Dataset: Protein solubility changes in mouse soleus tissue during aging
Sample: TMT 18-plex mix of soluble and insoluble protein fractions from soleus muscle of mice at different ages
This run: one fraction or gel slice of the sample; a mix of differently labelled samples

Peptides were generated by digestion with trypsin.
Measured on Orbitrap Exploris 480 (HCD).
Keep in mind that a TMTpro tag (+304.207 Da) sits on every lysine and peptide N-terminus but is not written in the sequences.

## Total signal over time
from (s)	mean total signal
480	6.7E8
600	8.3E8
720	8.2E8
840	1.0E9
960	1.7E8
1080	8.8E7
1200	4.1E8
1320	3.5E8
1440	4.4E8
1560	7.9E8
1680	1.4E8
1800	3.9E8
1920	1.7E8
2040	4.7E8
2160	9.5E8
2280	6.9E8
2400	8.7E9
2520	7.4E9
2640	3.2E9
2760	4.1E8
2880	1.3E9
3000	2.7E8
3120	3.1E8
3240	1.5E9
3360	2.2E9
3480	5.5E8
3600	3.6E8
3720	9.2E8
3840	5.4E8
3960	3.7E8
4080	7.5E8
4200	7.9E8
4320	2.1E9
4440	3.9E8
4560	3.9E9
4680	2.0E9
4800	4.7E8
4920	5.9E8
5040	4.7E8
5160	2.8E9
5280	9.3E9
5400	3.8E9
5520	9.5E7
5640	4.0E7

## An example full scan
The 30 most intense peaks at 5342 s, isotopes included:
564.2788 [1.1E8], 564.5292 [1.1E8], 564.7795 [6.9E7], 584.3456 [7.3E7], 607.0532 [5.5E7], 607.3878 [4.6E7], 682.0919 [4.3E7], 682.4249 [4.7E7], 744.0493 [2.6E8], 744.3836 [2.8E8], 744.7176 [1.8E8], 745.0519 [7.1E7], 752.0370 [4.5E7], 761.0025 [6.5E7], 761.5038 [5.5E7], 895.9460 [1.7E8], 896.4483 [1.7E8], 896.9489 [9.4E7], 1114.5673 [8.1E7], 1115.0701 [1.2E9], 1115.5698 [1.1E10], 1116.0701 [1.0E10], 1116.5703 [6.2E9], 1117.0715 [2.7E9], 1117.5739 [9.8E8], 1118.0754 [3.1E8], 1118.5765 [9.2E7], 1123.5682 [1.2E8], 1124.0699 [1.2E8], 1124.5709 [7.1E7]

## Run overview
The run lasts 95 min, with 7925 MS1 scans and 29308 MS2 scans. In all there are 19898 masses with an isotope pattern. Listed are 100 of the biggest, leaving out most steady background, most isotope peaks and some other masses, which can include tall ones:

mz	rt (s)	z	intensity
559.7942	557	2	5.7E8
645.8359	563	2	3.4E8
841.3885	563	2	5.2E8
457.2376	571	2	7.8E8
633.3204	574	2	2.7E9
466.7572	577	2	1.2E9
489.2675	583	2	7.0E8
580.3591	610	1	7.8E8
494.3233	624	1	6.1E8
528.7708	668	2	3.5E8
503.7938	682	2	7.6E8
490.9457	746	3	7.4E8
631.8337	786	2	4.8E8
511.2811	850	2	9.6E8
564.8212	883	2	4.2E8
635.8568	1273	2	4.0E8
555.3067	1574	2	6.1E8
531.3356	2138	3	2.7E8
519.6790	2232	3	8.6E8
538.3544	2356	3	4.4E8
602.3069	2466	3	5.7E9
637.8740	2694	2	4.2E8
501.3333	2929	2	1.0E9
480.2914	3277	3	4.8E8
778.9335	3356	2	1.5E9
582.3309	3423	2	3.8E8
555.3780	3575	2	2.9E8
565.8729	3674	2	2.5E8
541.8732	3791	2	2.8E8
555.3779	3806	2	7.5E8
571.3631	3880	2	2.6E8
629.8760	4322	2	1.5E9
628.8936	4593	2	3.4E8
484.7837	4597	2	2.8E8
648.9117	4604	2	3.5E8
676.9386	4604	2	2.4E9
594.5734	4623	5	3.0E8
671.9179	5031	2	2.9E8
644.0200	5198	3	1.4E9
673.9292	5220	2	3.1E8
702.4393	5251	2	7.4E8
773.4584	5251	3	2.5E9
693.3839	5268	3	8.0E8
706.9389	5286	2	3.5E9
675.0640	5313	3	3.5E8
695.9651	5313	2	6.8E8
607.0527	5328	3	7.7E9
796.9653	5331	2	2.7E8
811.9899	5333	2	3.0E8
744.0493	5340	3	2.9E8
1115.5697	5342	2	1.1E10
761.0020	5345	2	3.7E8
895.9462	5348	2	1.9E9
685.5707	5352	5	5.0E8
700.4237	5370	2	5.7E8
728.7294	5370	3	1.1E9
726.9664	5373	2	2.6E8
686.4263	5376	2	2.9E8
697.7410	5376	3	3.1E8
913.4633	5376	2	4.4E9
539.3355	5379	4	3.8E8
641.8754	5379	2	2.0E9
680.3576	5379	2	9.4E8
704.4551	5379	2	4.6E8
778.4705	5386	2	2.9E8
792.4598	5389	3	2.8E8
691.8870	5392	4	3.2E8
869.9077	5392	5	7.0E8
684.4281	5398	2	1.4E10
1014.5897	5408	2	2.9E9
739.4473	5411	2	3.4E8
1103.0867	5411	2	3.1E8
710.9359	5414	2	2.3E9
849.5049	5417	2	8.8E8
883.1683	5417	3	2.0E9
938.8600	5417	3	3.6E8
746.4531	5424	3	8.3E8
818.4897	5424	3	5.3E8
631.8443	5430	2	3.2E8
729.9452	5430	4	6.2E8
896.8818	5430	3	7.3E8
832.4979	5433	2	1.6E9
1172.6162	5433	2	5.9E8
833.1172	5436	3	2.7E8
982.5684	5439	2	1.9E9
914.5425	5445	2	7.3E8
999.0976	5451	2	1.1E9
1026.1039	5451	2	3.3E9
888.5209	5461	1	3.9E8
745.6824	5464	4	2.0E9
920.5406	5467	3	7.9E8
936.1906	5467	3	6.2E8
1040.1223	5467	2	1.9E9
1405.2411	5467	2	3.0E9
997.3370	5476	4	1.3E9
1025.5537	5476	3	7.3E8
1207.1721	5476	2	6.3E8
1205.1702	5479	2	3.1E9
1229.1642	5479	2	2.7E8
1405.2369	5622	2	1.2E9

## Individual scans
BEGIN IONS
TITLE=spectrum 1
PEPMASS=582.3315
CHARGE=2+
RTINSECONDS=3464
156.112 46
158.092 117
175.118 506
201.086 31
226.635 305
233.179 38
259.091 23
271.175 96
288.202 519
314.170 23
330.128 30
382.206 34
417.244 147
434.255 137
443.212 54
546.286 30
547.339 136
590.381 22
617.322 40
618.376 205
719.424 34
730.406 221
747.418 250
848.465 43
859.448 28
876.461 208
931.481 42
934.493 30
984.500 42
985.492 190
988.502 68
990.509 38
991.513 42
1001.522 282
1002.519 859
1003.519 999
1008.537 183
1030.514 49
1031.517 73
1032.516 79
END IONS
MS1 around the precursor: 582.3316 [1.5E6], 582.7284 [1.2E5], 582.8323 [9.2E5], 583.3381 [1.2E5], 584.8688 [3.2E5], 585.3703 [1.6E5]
Interpreted peaks: 158.092 [y1-NH3]; 175.118 [y1]; 201.086 [int. AE]; 259.091 [int. EE]; 271.175 [y2-NH3]; 288.202 [y2]; 314.170 [int. LAE]; 330.128 [int. AEE]; 417.244 [y3]; 434.255 [b1]; 443.212 [int. LAEE]; 546.286 [y4]; 547.339 [b2]; 590.381 [a3]; 617.322 [y5]; 618.376 [b3]; 719.424 [a4]; 730.406 [y6]; 747.418 [b4]; 848.465 [a5]; 876.461 [b5]
Proposed sequence: ELAEELR
Reliability: confident, 99%
Source protein: Kelch-like protein 41 (Klhl41, A2AUC9)

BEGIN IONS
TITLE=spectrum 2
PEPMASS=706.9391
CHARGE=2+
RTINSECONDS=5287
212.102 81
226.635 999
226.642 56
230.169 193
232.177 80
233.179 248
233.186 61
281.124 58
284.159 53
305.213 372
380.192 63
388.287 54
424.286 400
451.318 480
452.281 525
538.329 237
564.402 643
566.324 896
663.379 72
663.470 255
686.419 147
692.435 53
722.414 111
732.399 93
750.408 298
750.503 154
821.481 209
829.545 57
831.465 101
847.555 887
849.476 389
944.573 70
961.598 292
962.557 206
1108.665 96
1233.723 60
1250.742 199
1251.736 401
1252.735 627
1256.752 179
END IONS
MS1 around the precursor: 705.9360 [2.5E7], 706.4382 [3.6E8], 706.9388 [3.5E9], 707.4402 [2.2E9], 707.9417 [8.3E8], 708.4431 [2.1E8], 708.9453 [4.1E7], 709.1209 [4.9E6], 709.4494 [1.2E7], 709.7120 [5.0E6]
Interpreted peaks: 212.102 [int. NP]; 284.159 [int. PSV]; 305.213 [whole tag]; 451.318 [y1]; 452.281 [b1]; 538.329 [a2]; 564.402 [y2]; 566.324 [b2]; 663.379 [b3]; 663.470 [y3]; 722.414 [a4]; 732.399 [b4-H2O]; 750.408 [b4]; 750.503 [y4]; 821.481 [a5]; 829.545 [y5-H2O]; 831.465 [b5-H2O]; 847.555 [y5]; 849.476 [b5]; 944.573 [y6-NH3]; 961.598 [y6]; 962.557 [b6]
Proposed sequence: FNPSVLK
Reliability: confident, 99%
Source protein: Isoform 2 of LIM domain-binding protein 3 (Ldb3, Q9JKS4-2) (or a close relative)

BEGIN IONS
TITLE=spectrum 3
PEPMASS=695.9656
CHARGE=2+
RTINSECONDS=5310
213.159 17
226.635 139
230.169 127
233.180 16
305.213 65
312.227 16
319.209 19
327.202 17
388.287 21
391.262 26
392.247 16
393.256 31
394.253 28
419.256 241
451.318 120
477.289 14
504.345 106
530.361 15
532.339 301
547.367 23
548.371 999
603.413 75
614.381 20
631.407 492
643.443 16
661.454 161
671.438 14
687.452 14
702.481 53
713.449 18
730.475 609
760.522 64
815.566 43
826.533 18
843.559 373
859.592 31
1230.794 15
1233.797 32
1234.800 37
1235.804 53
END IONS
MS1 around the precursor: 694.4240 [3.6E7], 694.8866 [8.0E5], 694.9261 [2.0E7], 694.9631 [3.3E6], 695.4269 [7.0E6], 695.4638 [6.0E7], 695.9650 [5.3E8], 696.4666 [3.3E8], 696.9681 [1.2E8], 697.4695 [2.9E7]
Interpreted peaks: 213.159 [int. LV]; 305.213 [whole tag]; 312.227 [int. LVV]; 391.262 [a1]; 419.256 [b1]; 451.318 [y1]; 504.345 [a2]; 530.361 [y2-H2O]; 532.339 [b2]; 548.371 [y2]; 603.413 [a3]; 614.381 [b3-NH3]; 631.407 [b3]; 643.443 [y3-H2O]; 661.454 [y3]; 687.452 [precursor-NH3++]; 702.481 [a4]; 713.449 [b4-NH3]; 730.475 [b4]; 760.522 [y4]; 815.566 [a5]; 826.533 [b5-NH3]; 843.559 [b5]; 859.592 [y5]
Proposed sequence: NLVVIPK
Reliability: confident, 99%
Source protein: Aldo-keto reductase family 1 member B1 (Akr1b1, P45376)

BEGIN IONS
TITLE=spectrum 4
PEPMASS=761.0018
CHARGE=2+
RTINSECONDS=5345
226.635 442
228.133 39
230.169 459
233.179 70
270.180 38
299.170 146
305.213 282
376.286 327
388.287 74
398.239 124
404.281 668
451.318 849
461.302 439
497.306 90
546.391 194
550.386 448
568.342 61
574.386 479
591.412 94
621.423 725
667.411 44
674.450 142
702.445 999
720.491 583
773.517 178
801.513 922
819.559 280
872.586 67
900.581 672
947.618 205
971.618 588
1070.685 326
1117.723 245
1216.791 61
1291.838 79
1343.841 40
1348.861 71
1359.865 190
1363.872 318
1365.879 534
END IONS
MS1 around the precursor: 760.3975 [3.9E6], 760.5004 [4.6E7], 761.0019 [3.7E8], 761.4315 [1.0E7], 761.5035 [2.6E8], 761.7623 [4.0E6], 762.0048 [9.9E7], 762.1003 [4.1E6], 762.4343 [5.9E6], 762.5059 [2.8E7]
Interpreted peaks: 228.133 [int. QV]; 270.180 [int. VVA]; 299.170 [int. GLQ]; 305.213 [whole tag]; 376.286 [a1]; 398.239 [int. GLQV]; 404.281 [b1]; 451.318 [y1]; 461.302 [b2]; 546.391 [a3]; 550.386 [y2]; 574.386 [b3]; 621.423 [y3]; 674.450 [a4]; 702.445 [b4]; 720.491 [y4]; 773.517 [a5]; 801.513 [b5]; 819.559 [y5]; 872.586 [a6]; 900.581 [b6]; 947.618 [y6]; 971.618 [b7]; 1070.685 [b8]; 1117.723 [y8]
Proposed sequence: VGLQVVAVK
Reliability: confident, 99%
Source protein: 60 kDa heat shock protein, mitochondrial (Hspd1, P63038)

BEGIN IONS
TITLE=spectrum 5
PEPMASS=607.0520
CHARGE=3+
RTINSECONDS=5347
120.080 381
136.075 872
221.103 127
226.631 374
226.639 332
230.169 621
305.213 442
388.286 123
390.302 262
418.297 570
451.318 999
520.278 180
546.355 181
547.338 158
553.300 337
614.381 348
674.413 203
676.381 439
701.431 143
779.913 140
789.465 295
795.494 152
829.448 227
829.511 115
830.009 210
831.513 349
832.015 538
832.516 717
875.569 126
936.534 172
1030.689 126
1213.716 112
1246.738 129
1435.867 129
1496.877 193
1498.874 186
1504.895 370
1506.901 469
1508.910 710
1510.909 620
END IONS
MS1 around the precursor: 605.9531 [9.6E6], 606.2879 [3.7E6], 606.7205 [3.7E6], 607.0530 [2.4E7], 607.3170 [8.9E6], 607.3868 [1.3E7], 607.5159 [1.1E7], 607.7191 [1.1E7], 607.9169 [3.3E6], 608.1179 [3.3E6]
Interpreted peaks: 120.080 [imm. F]; 305.213 [whole tag]; 390.302 [a1]; 418.297 [b1]; 451.318 [y1]; 547.338 [b2]; 676.381 [b3]; 701.431 [y6++]; 789.465 [b4]; 936.534 [b5]; 1030.689 [y3]
Proposed sequence: IEEIFKK
Reliability: confident, 99%
Source protein: Creatine kinase M-type (Ckm, P07310)

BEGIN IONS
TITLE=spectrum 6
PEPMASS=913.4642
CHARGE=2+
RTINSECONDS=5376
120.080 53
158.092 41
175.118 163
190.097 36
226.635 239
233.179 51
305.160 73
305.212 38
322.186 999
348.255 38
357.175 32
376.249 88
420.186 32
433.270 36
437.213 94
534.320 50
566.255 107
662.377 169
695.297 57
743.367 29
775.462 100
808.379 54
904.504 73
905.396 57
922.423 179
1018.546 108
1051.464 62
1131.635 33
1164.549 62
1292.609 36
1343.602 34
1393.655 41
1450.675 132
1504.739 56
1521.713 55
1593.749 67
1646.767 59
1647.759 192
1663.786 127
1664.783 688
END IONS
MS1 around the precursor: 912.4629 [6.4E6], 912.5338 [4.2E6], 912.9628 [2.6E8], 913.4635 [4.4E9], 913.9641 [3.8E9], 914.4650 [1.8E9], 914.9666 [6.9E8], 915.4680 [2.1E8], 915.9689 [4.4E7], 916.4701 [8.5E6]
Interpreted peaks: 120.080 [imm. F]; 158.092 [y1-NH3]; 175.118 [y1]; 305.160 [y2-NH3]; 305.212 [whole tag]; 322.186 [y2]; 348.255 [a1]; 357.175 [int. IEN]; 376.249 [b1]; 420.186 [y3-NH3]; 433.270 [b2]; 437.213 [y3]; 534.320 [b3]; 566.255 [y4]; 662.377 [b4]; 695.297 [y5]; 775.462 [b5]; 808.379 [y6]; 904.504 [b6]; 905.396 [y7-NH3]; 922.423 [y7]; 1018.546 [b7]; 1051.464 [y8]; 1131.635 [b8]; 1164.549 [y9]; 1292.609 [y10]; 1393.655 [y11]; 1450.675 [y12]; 1504.739 [b11]
Proposed sequence: AGTQIENIEEDFR
Reliability: confident, 99%
Source protein: Alpha-actinin-2 (Actn2, Q9JI91) (or a close relative)

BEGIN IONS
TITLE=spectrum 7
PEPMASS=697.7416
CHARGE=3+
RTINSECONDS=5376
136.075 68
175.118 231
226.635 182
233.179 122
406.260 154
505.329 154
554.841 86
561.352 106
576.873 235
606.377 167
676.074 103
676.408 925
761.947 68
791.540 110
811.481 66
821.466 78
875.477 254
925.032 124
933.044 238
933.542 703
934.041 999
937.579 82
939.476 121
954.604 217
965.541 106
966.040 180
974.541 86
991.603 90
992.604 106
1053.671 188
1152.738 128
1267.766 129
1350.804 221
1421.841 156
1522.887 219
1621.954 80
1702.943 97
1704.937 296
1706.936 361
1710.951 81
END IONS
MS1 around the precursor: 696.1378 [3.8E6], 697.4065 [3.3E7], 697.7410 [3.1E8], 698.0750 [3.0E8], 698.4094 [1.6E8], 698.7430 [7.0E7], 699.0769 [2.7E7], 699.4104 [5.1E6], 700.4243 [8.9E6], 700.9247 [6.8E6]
Interpreted peaks: 136.075 [imm. Y]; 175.118 [y1]; 406.260 [b1]; 505.329 [b2]; 576.873 [y7++]; 606.377 [b3]; 676.408 [precursor-CH4SO+++]; 791.540 [y4]; 875.477 [b6-CH4SO]; 937.579 [y5-NH3]; 939.476 [b6]; 954.604 [y5]; 974.541 [b7-CH4SO]; 1053.671 [y6]; 1152.738 [y7]; 1267.766 [y8]; 1350.804 [y9-CH4SO]; 1421.841 [y10-CH4SO]; 1522.887 [y11-CH4SO]; 1621.954 [y12-CH4SO]
Proposed sequence: TVTAM(+15.99)DVVYALKR
Reliability: confident, 99%
Source protein: Histone H4 (H4c1, P62806)

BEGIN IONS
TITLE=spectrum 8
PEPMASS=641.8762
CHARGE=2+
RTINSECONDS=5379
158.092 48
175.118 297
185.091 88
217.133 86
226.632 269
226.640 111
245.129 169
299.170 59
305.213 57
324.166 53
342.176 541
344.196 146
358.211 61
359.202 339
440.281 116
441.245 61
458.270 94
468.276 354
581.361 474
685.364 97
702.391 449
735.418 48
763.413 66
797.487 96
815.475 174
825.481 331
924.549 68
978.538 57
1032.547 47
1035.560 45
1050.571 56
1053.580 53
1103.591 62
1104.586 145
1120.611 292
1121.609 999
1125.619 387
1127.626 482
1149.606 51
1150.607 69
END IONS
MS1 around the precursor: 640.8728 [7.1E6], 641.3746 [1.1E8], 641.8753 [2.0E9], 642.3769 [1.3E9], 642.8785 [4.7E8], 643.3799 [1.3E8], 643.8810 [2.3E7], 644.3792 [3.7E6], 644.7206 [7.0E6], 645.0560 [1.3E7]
Interpreted peaks: 158.092 [y1-NH3]; 175.118 [y1]; 185.091 [int. PS]; 217.133 [int. PF-CO]; 245.129 [int. PF]; 305.213 [whole tag]; 342.176 [y3-NH3]; 344.196 [int. PFV]; 358.211 [int. LPF]; 359.202 [y3]; 440.281 [a1]; 441.245 [y4-NH3]; 458.270 [y4]; 468.276 [b1]; 581.361 [b2]; 685.364 [y6-NH3]; 702.391 [y6]; 797.487 [a4]; 815.475 [y7]; 825.481 [b4]; 924.549 [b5]
Proposed sequence: YLPFVPSR
Reliability: confident, 99%
Source protein: Fibromodulin (Fmod, P50608)

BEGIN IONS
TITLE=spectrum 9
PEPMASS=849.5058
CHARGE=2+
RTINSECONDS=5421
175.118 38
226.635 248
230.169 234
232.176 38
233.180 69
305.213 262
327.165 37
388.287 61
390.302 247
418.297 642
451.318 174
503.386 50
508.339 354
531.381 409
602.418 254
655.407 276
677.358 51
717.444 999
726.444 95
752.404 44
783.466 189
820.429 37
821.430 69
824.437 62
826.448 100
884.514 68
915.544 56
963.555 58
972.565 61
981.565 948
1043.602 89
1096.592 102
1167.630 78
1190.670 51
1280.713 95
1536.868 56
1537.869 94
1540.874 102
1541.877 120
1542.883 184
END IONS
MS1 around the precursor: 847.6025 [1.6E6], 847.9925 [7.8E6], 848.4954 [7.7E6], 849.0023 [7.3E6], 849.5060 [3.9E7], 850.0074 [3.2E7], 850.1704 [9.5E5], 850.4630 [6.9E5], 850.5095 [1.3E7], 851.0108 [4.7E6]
Interpreted peaks: 305.213 [whole tag]; 327.165 [int. PTGA]; 390.302 [a1]; 418.297 [b1]; 451.318 [y1]; 503.386 [a2]; 508.339 [y2]; 531.381 [b2]; 602.418 [b3]; 655.407 [y3]; 717.444 [b4]; 726.444 [y4]; 783.466 [y5]; 884.514 [y6]; 915.544 [b6]; 963.555 [y7-H2O]; 972.565 [b7]; 981.565 [y7]; 1043.602 [b8]; 1096.592 [y8]; 1167.630 [y9]; 1190.670 [b9]; 1280.713 [y10]
Proposed sequence: LLADPTGAFGK
Reliability: confident, 99%
Source protein: Peroxiredoxin-5, mitochondrial (Prdx5, P99029)

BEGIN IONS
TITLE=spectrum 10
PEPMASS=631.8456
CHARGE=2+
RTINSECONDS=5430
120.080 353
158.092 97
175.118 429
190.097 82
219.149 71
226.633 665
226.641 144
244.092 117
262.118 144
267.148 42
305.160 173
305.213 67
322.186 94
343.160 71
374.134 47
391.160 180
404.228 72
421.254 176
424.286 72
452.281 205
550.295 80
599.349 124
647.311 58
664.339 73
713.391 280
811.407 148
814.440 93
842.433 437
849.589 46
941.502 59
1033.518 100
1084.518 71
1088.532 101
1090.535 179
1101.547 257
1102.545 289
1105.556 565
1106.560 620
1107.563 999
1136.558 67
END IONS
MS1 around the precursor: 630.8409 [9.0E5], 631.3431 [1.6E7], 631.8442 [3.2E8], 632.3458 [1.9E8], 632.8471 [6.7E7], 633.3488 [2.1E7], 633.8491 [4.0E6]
Interpreted peaks: 120.080 [imm. F]; 158.092 [y1-NH3]; 175.118 [y1]; 305.160 [y2-NH3]; 305.213 [whole tag]; 322.186 [y2]; 343.160 [int. NEV]; 391.160 [int. FNE]; 404.228 [y3-NH3]; 421.254 [y3]; 424.286 [a1]; 452.281 [b1]; 550.295 [y4]; 599.349 [b2]; 647.311 [y5-NH3]; 664.339 [y5]; 713.391 [b3]; 811.407 [y6]; 814.440 [a4]; 842.433 [b4]; 941.502 [b5]
Proposed sequence: FFNEVFR
Reliability: confident, 99%
Source protein: Carnitine O-palmitoyltransferase 2, mitochondrial (Cpt2, P52825)

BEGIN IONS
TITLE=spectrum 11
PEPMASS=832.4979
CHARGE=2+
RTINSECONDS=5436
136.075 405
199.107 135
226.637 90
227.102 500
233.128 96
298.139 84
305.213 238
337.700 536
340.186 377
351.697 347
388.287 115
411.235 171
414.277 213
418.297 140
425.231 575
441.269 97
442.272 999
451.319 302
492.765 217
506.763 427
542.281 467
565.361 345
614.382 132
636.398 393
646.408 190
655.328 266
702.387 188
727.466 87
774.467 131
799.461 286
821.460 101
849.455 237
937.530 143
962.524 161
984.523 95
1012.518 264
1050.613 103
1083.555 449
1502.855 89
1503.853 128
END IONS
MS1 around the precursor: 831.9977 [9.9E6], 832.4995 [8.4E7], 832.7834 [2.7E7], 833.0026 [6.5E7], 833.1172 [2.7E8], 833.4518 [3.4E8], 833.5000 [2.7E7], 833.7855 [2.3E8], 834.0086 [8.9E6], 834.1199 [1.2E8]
Interpreted peaks: 136.075 [imm. Y]; 305.213 [whole tag]; 418.297 [b1]; 451.319 [y1]; 614.382 [y2]; 646.408 [b3]; 727.466 [y3]; 774.467 [b4]; 937.530 [b5]; 1050.613 [b6]
Proposed sequence: ILDQYLYK
Reliability: confident, 99%
Source protein: Nebulin (Neb, A0A571BF58)
Probable second peptide in the scan: HPYFYAPELLYYANK, 3+, precursor 833.12. Ions: 565.361 [y2]; 636.398 [y3]; 702.387 [b3]; 799.461 [y4]; 849.455 [b4]; 962.524 [y5]; 1012.518 [b5]; 1083.555 [b6]

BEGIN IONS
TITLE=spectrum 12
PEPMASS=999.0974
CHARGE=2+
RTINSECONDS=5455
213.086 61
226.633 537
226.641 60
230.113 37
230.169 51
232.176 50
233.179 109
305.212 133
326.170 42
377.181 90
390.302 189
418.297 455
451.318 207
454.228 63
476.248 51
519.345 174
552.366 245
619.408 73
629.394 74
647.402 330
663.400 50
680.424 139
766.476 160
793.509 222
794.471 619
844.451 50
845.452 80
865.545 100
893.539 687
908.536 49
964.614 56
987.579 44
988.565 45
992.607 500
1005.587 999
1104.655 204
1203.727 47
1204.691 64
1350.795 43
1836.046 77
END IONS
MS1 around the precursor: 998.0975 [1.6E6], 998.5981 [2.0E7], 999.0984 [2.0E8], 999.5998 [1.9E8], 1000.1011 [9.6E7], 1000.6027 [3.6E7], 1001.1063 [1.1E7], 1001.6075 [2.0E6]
Interpreted peaks: 213.086 [int. PD]; 230.113 [int. TQ]; 305.212 [whole tag]; 326.170 [int. PDL]; 377.181 [int. TQF]; 390.302 [a1]; 418.297 [b1]; 451.318 [y1]; 454.228 [int. PDLQ]; 476.248 [int. TQFV]; 519.345 [b2]; 552.366 [y2]; 619.408 [a3]; 629.394 [b3-H2O]; 647.402 [b3]; 663.400 [y3-NH3]; 680.424 [y3]; 766.476 [a4]; 793.509 [y4]; 794.471 [b4]; 865.545 [a5]; 893.539 [b5]; 908.536 [y5]; 964.614 [a6]; 987.579 [y6-H2O]; 988.565 [y6-NH3]; 992.607 [b6]; 1005.587 [y6]; 1104.655 [y7]; 1203.727 [y8]; 1204.691 [b8]; 1350.795 [y9]
Proposed sequence: ITQFVVPDLQTK
Reliability: confident, 99%
Source protein: Titin (Ttn, A2ASS6)

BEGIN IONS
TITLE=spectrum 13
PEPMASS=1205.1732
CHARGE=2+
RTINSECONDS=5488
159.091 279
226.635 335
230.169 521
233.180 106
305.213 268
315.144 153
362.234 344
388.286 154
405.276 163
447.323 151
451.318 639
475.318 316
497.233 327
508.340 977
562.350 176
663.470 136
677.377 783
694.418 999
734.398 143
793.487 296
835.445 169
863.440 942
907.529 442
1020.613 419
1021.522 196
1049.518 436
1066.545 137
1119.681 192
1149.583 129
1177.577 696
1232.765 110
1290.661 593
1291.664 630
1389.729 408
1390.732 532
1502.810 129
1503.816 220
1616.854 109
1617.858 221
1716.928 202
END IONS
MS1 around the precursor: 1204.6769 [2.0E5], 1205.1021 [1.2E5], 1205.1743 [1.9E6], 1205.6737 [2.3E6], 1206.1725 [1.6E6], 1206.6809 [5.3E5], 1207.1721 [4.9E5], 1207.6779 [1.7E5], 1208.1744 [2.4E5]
Interpreted peaks: 159.091 [imm. W]; 305.213 [whole tag]; 315.144 [int. WQ]; 362.234 [b1]; 447.323 [a2]; 451.318 [y1]; 475.318 [b2]; 508.340 [y2]; 562.350 [b3]; 677.377 [b4]; 694.418 [y3]; 734.398 [b5]; 793.487 [y4]; 835.445 [a6]; 863.440 [b6]; 907.529 [y5]; 1020.613 [y6]; 1021.522 [a7]; 1049.518 [b7]; 1119.681 [y7]; 1149.583 [a8]; 1177.577 [b8]; 1232.765 [y8]; 1290.661 [b9]; 1291.664 [b9 13C]; 1389.729 [b10]; 1390.732 [b10 13C]; 1502.810 [b11]; 1503.816 [b11 13C]; 1616.854 [b12]
Proposed sequence: GLSDGEWQLVLNVWGK
Reliability: confident, 99%
Source protein: Myoglobin (Mb, P04247)

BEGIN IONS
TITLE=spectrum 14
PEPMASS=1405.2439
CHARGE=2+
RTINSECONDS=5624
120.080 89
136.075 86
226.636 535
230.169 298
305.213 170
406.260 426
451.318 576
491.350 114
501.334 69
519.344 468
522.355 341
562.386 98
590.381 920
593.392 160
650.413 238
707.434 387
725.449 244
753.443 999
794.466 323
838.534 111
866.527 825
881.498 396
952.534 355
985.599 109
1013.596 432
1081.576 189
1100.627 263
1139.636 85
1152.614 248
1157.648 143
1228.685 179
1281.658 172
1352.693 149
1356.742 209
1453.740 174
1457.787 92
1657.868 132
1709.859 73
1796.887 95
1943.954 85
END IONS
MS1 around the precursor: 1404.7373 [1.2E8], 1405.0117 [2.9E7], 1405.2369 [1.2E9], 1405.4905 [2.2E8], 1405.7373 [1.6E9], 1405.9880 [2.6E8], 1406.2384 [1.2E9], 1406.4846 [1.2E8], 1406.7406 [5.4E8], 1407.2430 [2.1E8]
Interpreted peaks: 120.080 [imm. F]; 136.075 [imm. Y]; 305.213 [whole tag]; 406.260 [b1]; 451.318 [y1]; 491.350 [a2]; 501.334 [b2-H2O]; 519.344 [b2]; 522.355 [y2]; 562.386 [a3]; 590.381 [b3]; 593.392 [y3]; 650.413 [y4]; 707.434 [y5]; 725.449 [a4]; 753.443 [b4]; 794.466 [y6]; 838.534 [a5]; 866.527 [b5]; 881.498 [y7]; 952.534 [y8]; 985.599 [a6]; 1013.596 [b6]; 1081.576 [y9]; 1100.627 [b7]; 1139.636 [b8-H2O]; 1152.614 [y10]; 1157.648 [b8]; 1228.685 [b9]; 1281.658 [y11]; 1352.693 [y12]; 1356.742 [b10]; 1453.740 [y13]; 1457.787 [b11]; 1657.868 [b13]; 1709.859 [y16]; 1796.887 [y17]; 1943.954 [y18]
Proposed sequence: TLAYLFSGAQTAEAEASSGGAAK
Reliability: confident, 99%
Source protein: Myosin-2 (Myh2, G3UW82)

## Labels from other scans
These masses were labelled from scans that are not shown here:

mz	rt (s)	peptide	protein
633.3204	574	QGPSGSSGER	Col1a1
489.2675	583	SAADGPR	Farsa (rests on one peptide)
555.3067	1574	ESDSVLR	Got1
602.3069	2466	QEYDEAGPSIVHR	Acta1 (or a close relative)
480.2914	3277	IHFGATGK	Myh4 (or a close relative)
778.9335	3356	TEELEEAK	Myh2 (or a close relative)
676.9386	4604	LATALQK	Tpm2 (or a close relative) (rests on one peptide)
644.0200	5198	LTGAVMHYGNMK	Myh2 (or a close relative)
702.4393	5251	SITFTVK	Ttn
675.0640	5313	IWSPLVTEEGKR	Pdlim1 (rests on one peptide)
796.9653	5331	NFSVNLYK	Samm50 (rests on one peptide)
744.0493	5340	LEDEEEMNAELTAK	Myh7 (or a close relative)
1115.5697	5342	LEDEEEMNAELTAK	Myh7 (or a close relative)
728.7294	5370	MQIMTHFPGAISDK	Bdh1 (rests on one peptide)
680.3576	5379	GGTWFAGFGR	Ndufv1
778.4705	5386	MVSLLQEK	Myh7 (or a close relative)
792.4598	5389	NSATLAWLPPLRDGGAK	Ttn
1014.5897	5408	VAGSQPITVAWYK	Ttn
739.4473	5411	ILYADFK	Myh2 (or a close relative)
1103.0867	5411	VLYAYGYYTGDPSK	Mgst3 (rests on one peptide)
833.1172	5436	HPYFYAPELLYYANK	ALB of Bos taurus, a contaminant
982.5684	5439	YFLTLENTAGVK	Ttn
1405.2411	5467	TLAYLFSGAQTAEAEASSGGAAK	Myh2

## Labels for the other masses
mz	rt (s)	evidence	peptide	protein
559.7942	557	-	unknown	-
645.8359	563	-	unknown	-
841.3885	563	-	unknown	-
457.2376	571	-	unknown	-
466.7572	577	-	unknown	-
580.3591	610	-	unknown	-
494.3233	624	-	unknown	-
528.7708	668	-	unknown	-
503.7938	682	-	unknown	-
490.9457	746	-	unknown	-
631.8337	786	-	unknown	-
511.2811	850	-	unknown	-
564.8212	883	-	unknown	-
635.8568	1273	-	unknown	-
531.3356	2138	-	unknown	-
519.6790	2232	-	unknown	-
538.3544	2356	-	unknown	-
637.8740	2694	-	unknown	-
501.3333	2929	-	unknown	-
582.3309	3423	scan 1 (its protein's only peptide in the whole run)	ELAEELR	Klhl41 (rests on one peptide)
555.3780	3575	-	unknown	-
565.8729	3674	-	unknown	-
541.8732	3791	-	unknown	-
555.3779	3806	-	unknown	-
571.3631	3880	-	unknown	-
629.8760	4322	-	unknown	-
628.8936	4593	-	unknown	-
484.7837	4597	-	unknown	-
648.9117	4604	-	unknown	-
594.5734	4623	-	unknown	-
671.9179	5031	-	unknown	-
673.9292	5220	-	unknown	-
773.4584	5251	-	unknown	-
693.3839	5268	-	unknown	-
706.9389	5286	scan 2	FNPSVLK	Ldb3 (or a close relative)
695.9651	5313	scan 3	NLVVIPK	Akr1b1
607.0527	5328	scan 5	IEEIFKK	Ckm
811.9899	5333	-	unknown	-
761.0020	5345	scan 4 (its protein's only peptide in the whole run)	VGLQVVAVK	Hspd1 (rests on one peptide)
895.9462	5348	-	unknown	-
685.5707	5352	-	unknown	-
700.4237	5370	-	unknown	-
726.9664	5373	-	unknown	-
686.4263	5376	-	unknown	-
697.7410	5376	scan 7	TVTAM(+15.99)DVVYALKR	H4c1
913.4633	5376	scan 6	AGTQIENIEEDFR	Actn2 (or a close relative)
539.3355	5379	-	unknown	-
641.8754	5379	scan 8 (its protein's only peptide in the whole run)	YLPFVPSR	Fmod (rests on one peptide)
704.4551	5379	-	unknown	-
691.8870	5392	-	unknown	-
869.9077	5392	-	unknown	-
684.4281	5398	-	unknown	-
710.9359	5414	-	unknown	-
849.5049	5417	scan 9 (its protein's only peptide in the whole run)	LLADPTGAFGK	Prdx5 (rests on one peptide)
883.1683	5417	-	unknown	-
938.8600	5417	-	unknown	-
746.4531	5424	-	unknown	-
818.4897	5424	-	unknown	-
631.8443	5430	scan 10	FFNEVFR	Cpt2
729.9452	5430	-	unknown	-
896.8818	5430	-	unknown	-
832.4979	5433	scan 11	ILDQYLYK	Neb
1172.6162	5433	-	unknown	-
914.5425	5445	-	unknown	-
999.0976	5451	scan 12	ITQFVVPDLQTK	Ttn
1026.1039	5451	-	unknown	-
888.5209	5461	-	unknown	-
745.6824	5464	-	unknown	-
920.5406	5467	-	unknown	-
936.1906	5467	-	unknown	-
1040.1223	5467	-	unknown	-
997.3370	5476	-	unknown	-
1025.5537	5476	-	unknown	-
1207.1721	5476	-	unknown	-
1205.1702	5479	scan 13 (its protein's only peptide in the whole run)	GLSDGEWQLVLNVWGK	Mb (rests on one peptide)
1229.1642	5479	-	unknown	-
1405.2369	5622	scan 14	TLAYLFSGAQTAEAEASSGGAAK	Myh2

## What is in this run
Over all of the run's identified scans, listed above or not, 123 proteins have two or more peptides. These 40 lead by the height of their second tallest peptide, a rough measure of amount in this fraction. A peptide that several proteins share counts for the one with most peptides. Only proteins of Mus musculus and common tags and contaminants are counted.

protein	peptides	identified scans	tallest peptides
Titin (Ttn, A2ASS6)	59	220	2.9E9 1.9E9 1.1E9
Myosin-2 (Myh2, G3UW82)	22	174	3.0E9 1.5E9 1.4E9
Myosin-7 (Myh7, Q91Z83)	9	110	2.9E8 2.9E8 2.3E8
Asporin (Aspn, Q99MQ4)	2	4	3.3E9 2.1E8
Hexokinase-2 (Hk2, O08528)	3	25	1.9E8 1.7E8 3.8E7
Aldo-keto reductase family 1 member B1 (Akr1b1, P45376)	2	2	6.8E8 1.4E8
Plectin (Plec, Q9QXS1)	12	27	1.4E8 1.3E8 7.2E7
Nebulin (Neb, A0A571BF58)	13	24	1.6E9 9.6E7 7.3E7
Myosin-4 (Myh4, Q5SX39)	4	21	4.8E8 8.5E7 1.7E6
Citrate synthase, mitochondrial (Cs, Q9CZU6)	2	6	1.5E9 6.5E7
Myomesin-1 (Myom1, Q62234)	5	29	1.1E8 6.3E7 2.9E7
Transitional endoplasmic reticulum ATPase (Vcp, Q01853)	4	21	1.2E8 5.5E7 1.9E7
Isoform 2 of LIM domain-binding protein 3 (Ldb3, Q9JKS4-2) (or a close relative)	2	6	3.5E9 4.2E7
Collagen alpha-1(I) chain (Col1a1, P11087)	2	4	2.7E9 3.6E7
Alpha-actinin-2 (Actn2, Q9JI91)	8	22	4.4E9 2.6E7 1.3E7
AHNAK nucleoprotein (Ahnak, E9Q616)	4	8	3.3E7 2.2E7 2.3E6
Sarcoplasmic/endoplasmic reticulum calcium ATPase 1 (Atp2a1, Q8R429)	4	17	2.3E7 1.9E7 1.8E6
26S proteasome regulatory subunit 7 (Psmc2, P46471)	2	2	8.7E7 1.9E7
Ubiquitin-like modifier-activating enzyme 1 (Uba1, Q02053)	2	8	7.3E7 1.8E7
Actin, alpha skeletal muscle (Acta1, P68134)	11	216	5.7E9 1.4E7 1.0E7
Collagen alpha-1(XII) chain (Col12a1, Q60847)	2	5	5.4E7 9.6E6
Myosin-14 (Myh14, Q6URW6)	2	5	9.4E6 9.0E6
Prelamin-A/C (Lmna, P48678)	3	11	4.1E7 8.7E6 7.8E5
Dystrophin (Dmd, P11531)	4	5	1.8E7 8.3E6 7.5E6
Eukaryotic translation initiation factor 4B (Eif4b, Q8BGD9)	2	4	3.8E7 8.3E6
Heat shock protein 75 kDa, mitochondrial (Trap1, Q9CQN1)	2	4	4.1E7 7.9E6
Nascent polypeptide-associated complex subunit alpha, muscle-specific form (Naca, P70670)	3	18	9.1E7 7.8E6 3.7E5
Carnitine O-palmitoyltransferase 2, mitochondrial (Cpt2, P52825)	3	5	3.2E8 7.5E6 1.1E5
Myosin-binding protein C, slow-type (Mybpc1, A0A571BEN1)	4	7	5.3E7 7.4E6 1.7E6
Uncharacterized protein C4orf54 homolog (E0CYV9)	3	9	1.0E7 7.1E6 2.2E6
Obscurin (Obscn, A2AAJ9)	7	20	4.2E7 6.9E6 2.3E6
MICOS complex subunit Mic60 (Immt, Q8CAQ8)	2	8	1.8E7 6.2E6
NADH-cytochrome b5 reductase 1 (Cyb5r1, Q9DB73)	2	7	1.0E7 4.7E6
Vinculin (Vcl, Q64727)	2	5	1.8E8 4.5E6
Filamin-C (Flnc, Q8VHX6)	7	13	3.9E7 4.4E6 2.1E6
Aspartate aminotransferase, cytoplasmic (Got1, P05201)	2	19	6.1E8 4.1E6
Glutathione S-transferase (Gstm7, Q6PJ91) (or a close relative)	2	3	6.1E7 3.7E6
Ras-related protein Rab-14 (Rab14, Q91V41)	2	4	5.1E6 3.6E6
Retinol dehydrogenase 14 (Rdh14, Q9ERI6)	2	6	1.0E7 3.5E6
EH domain-binding protein 1-like protein 1 (Ehbp1l1, Q99MS7)	2	3	8.6E6 3.0E6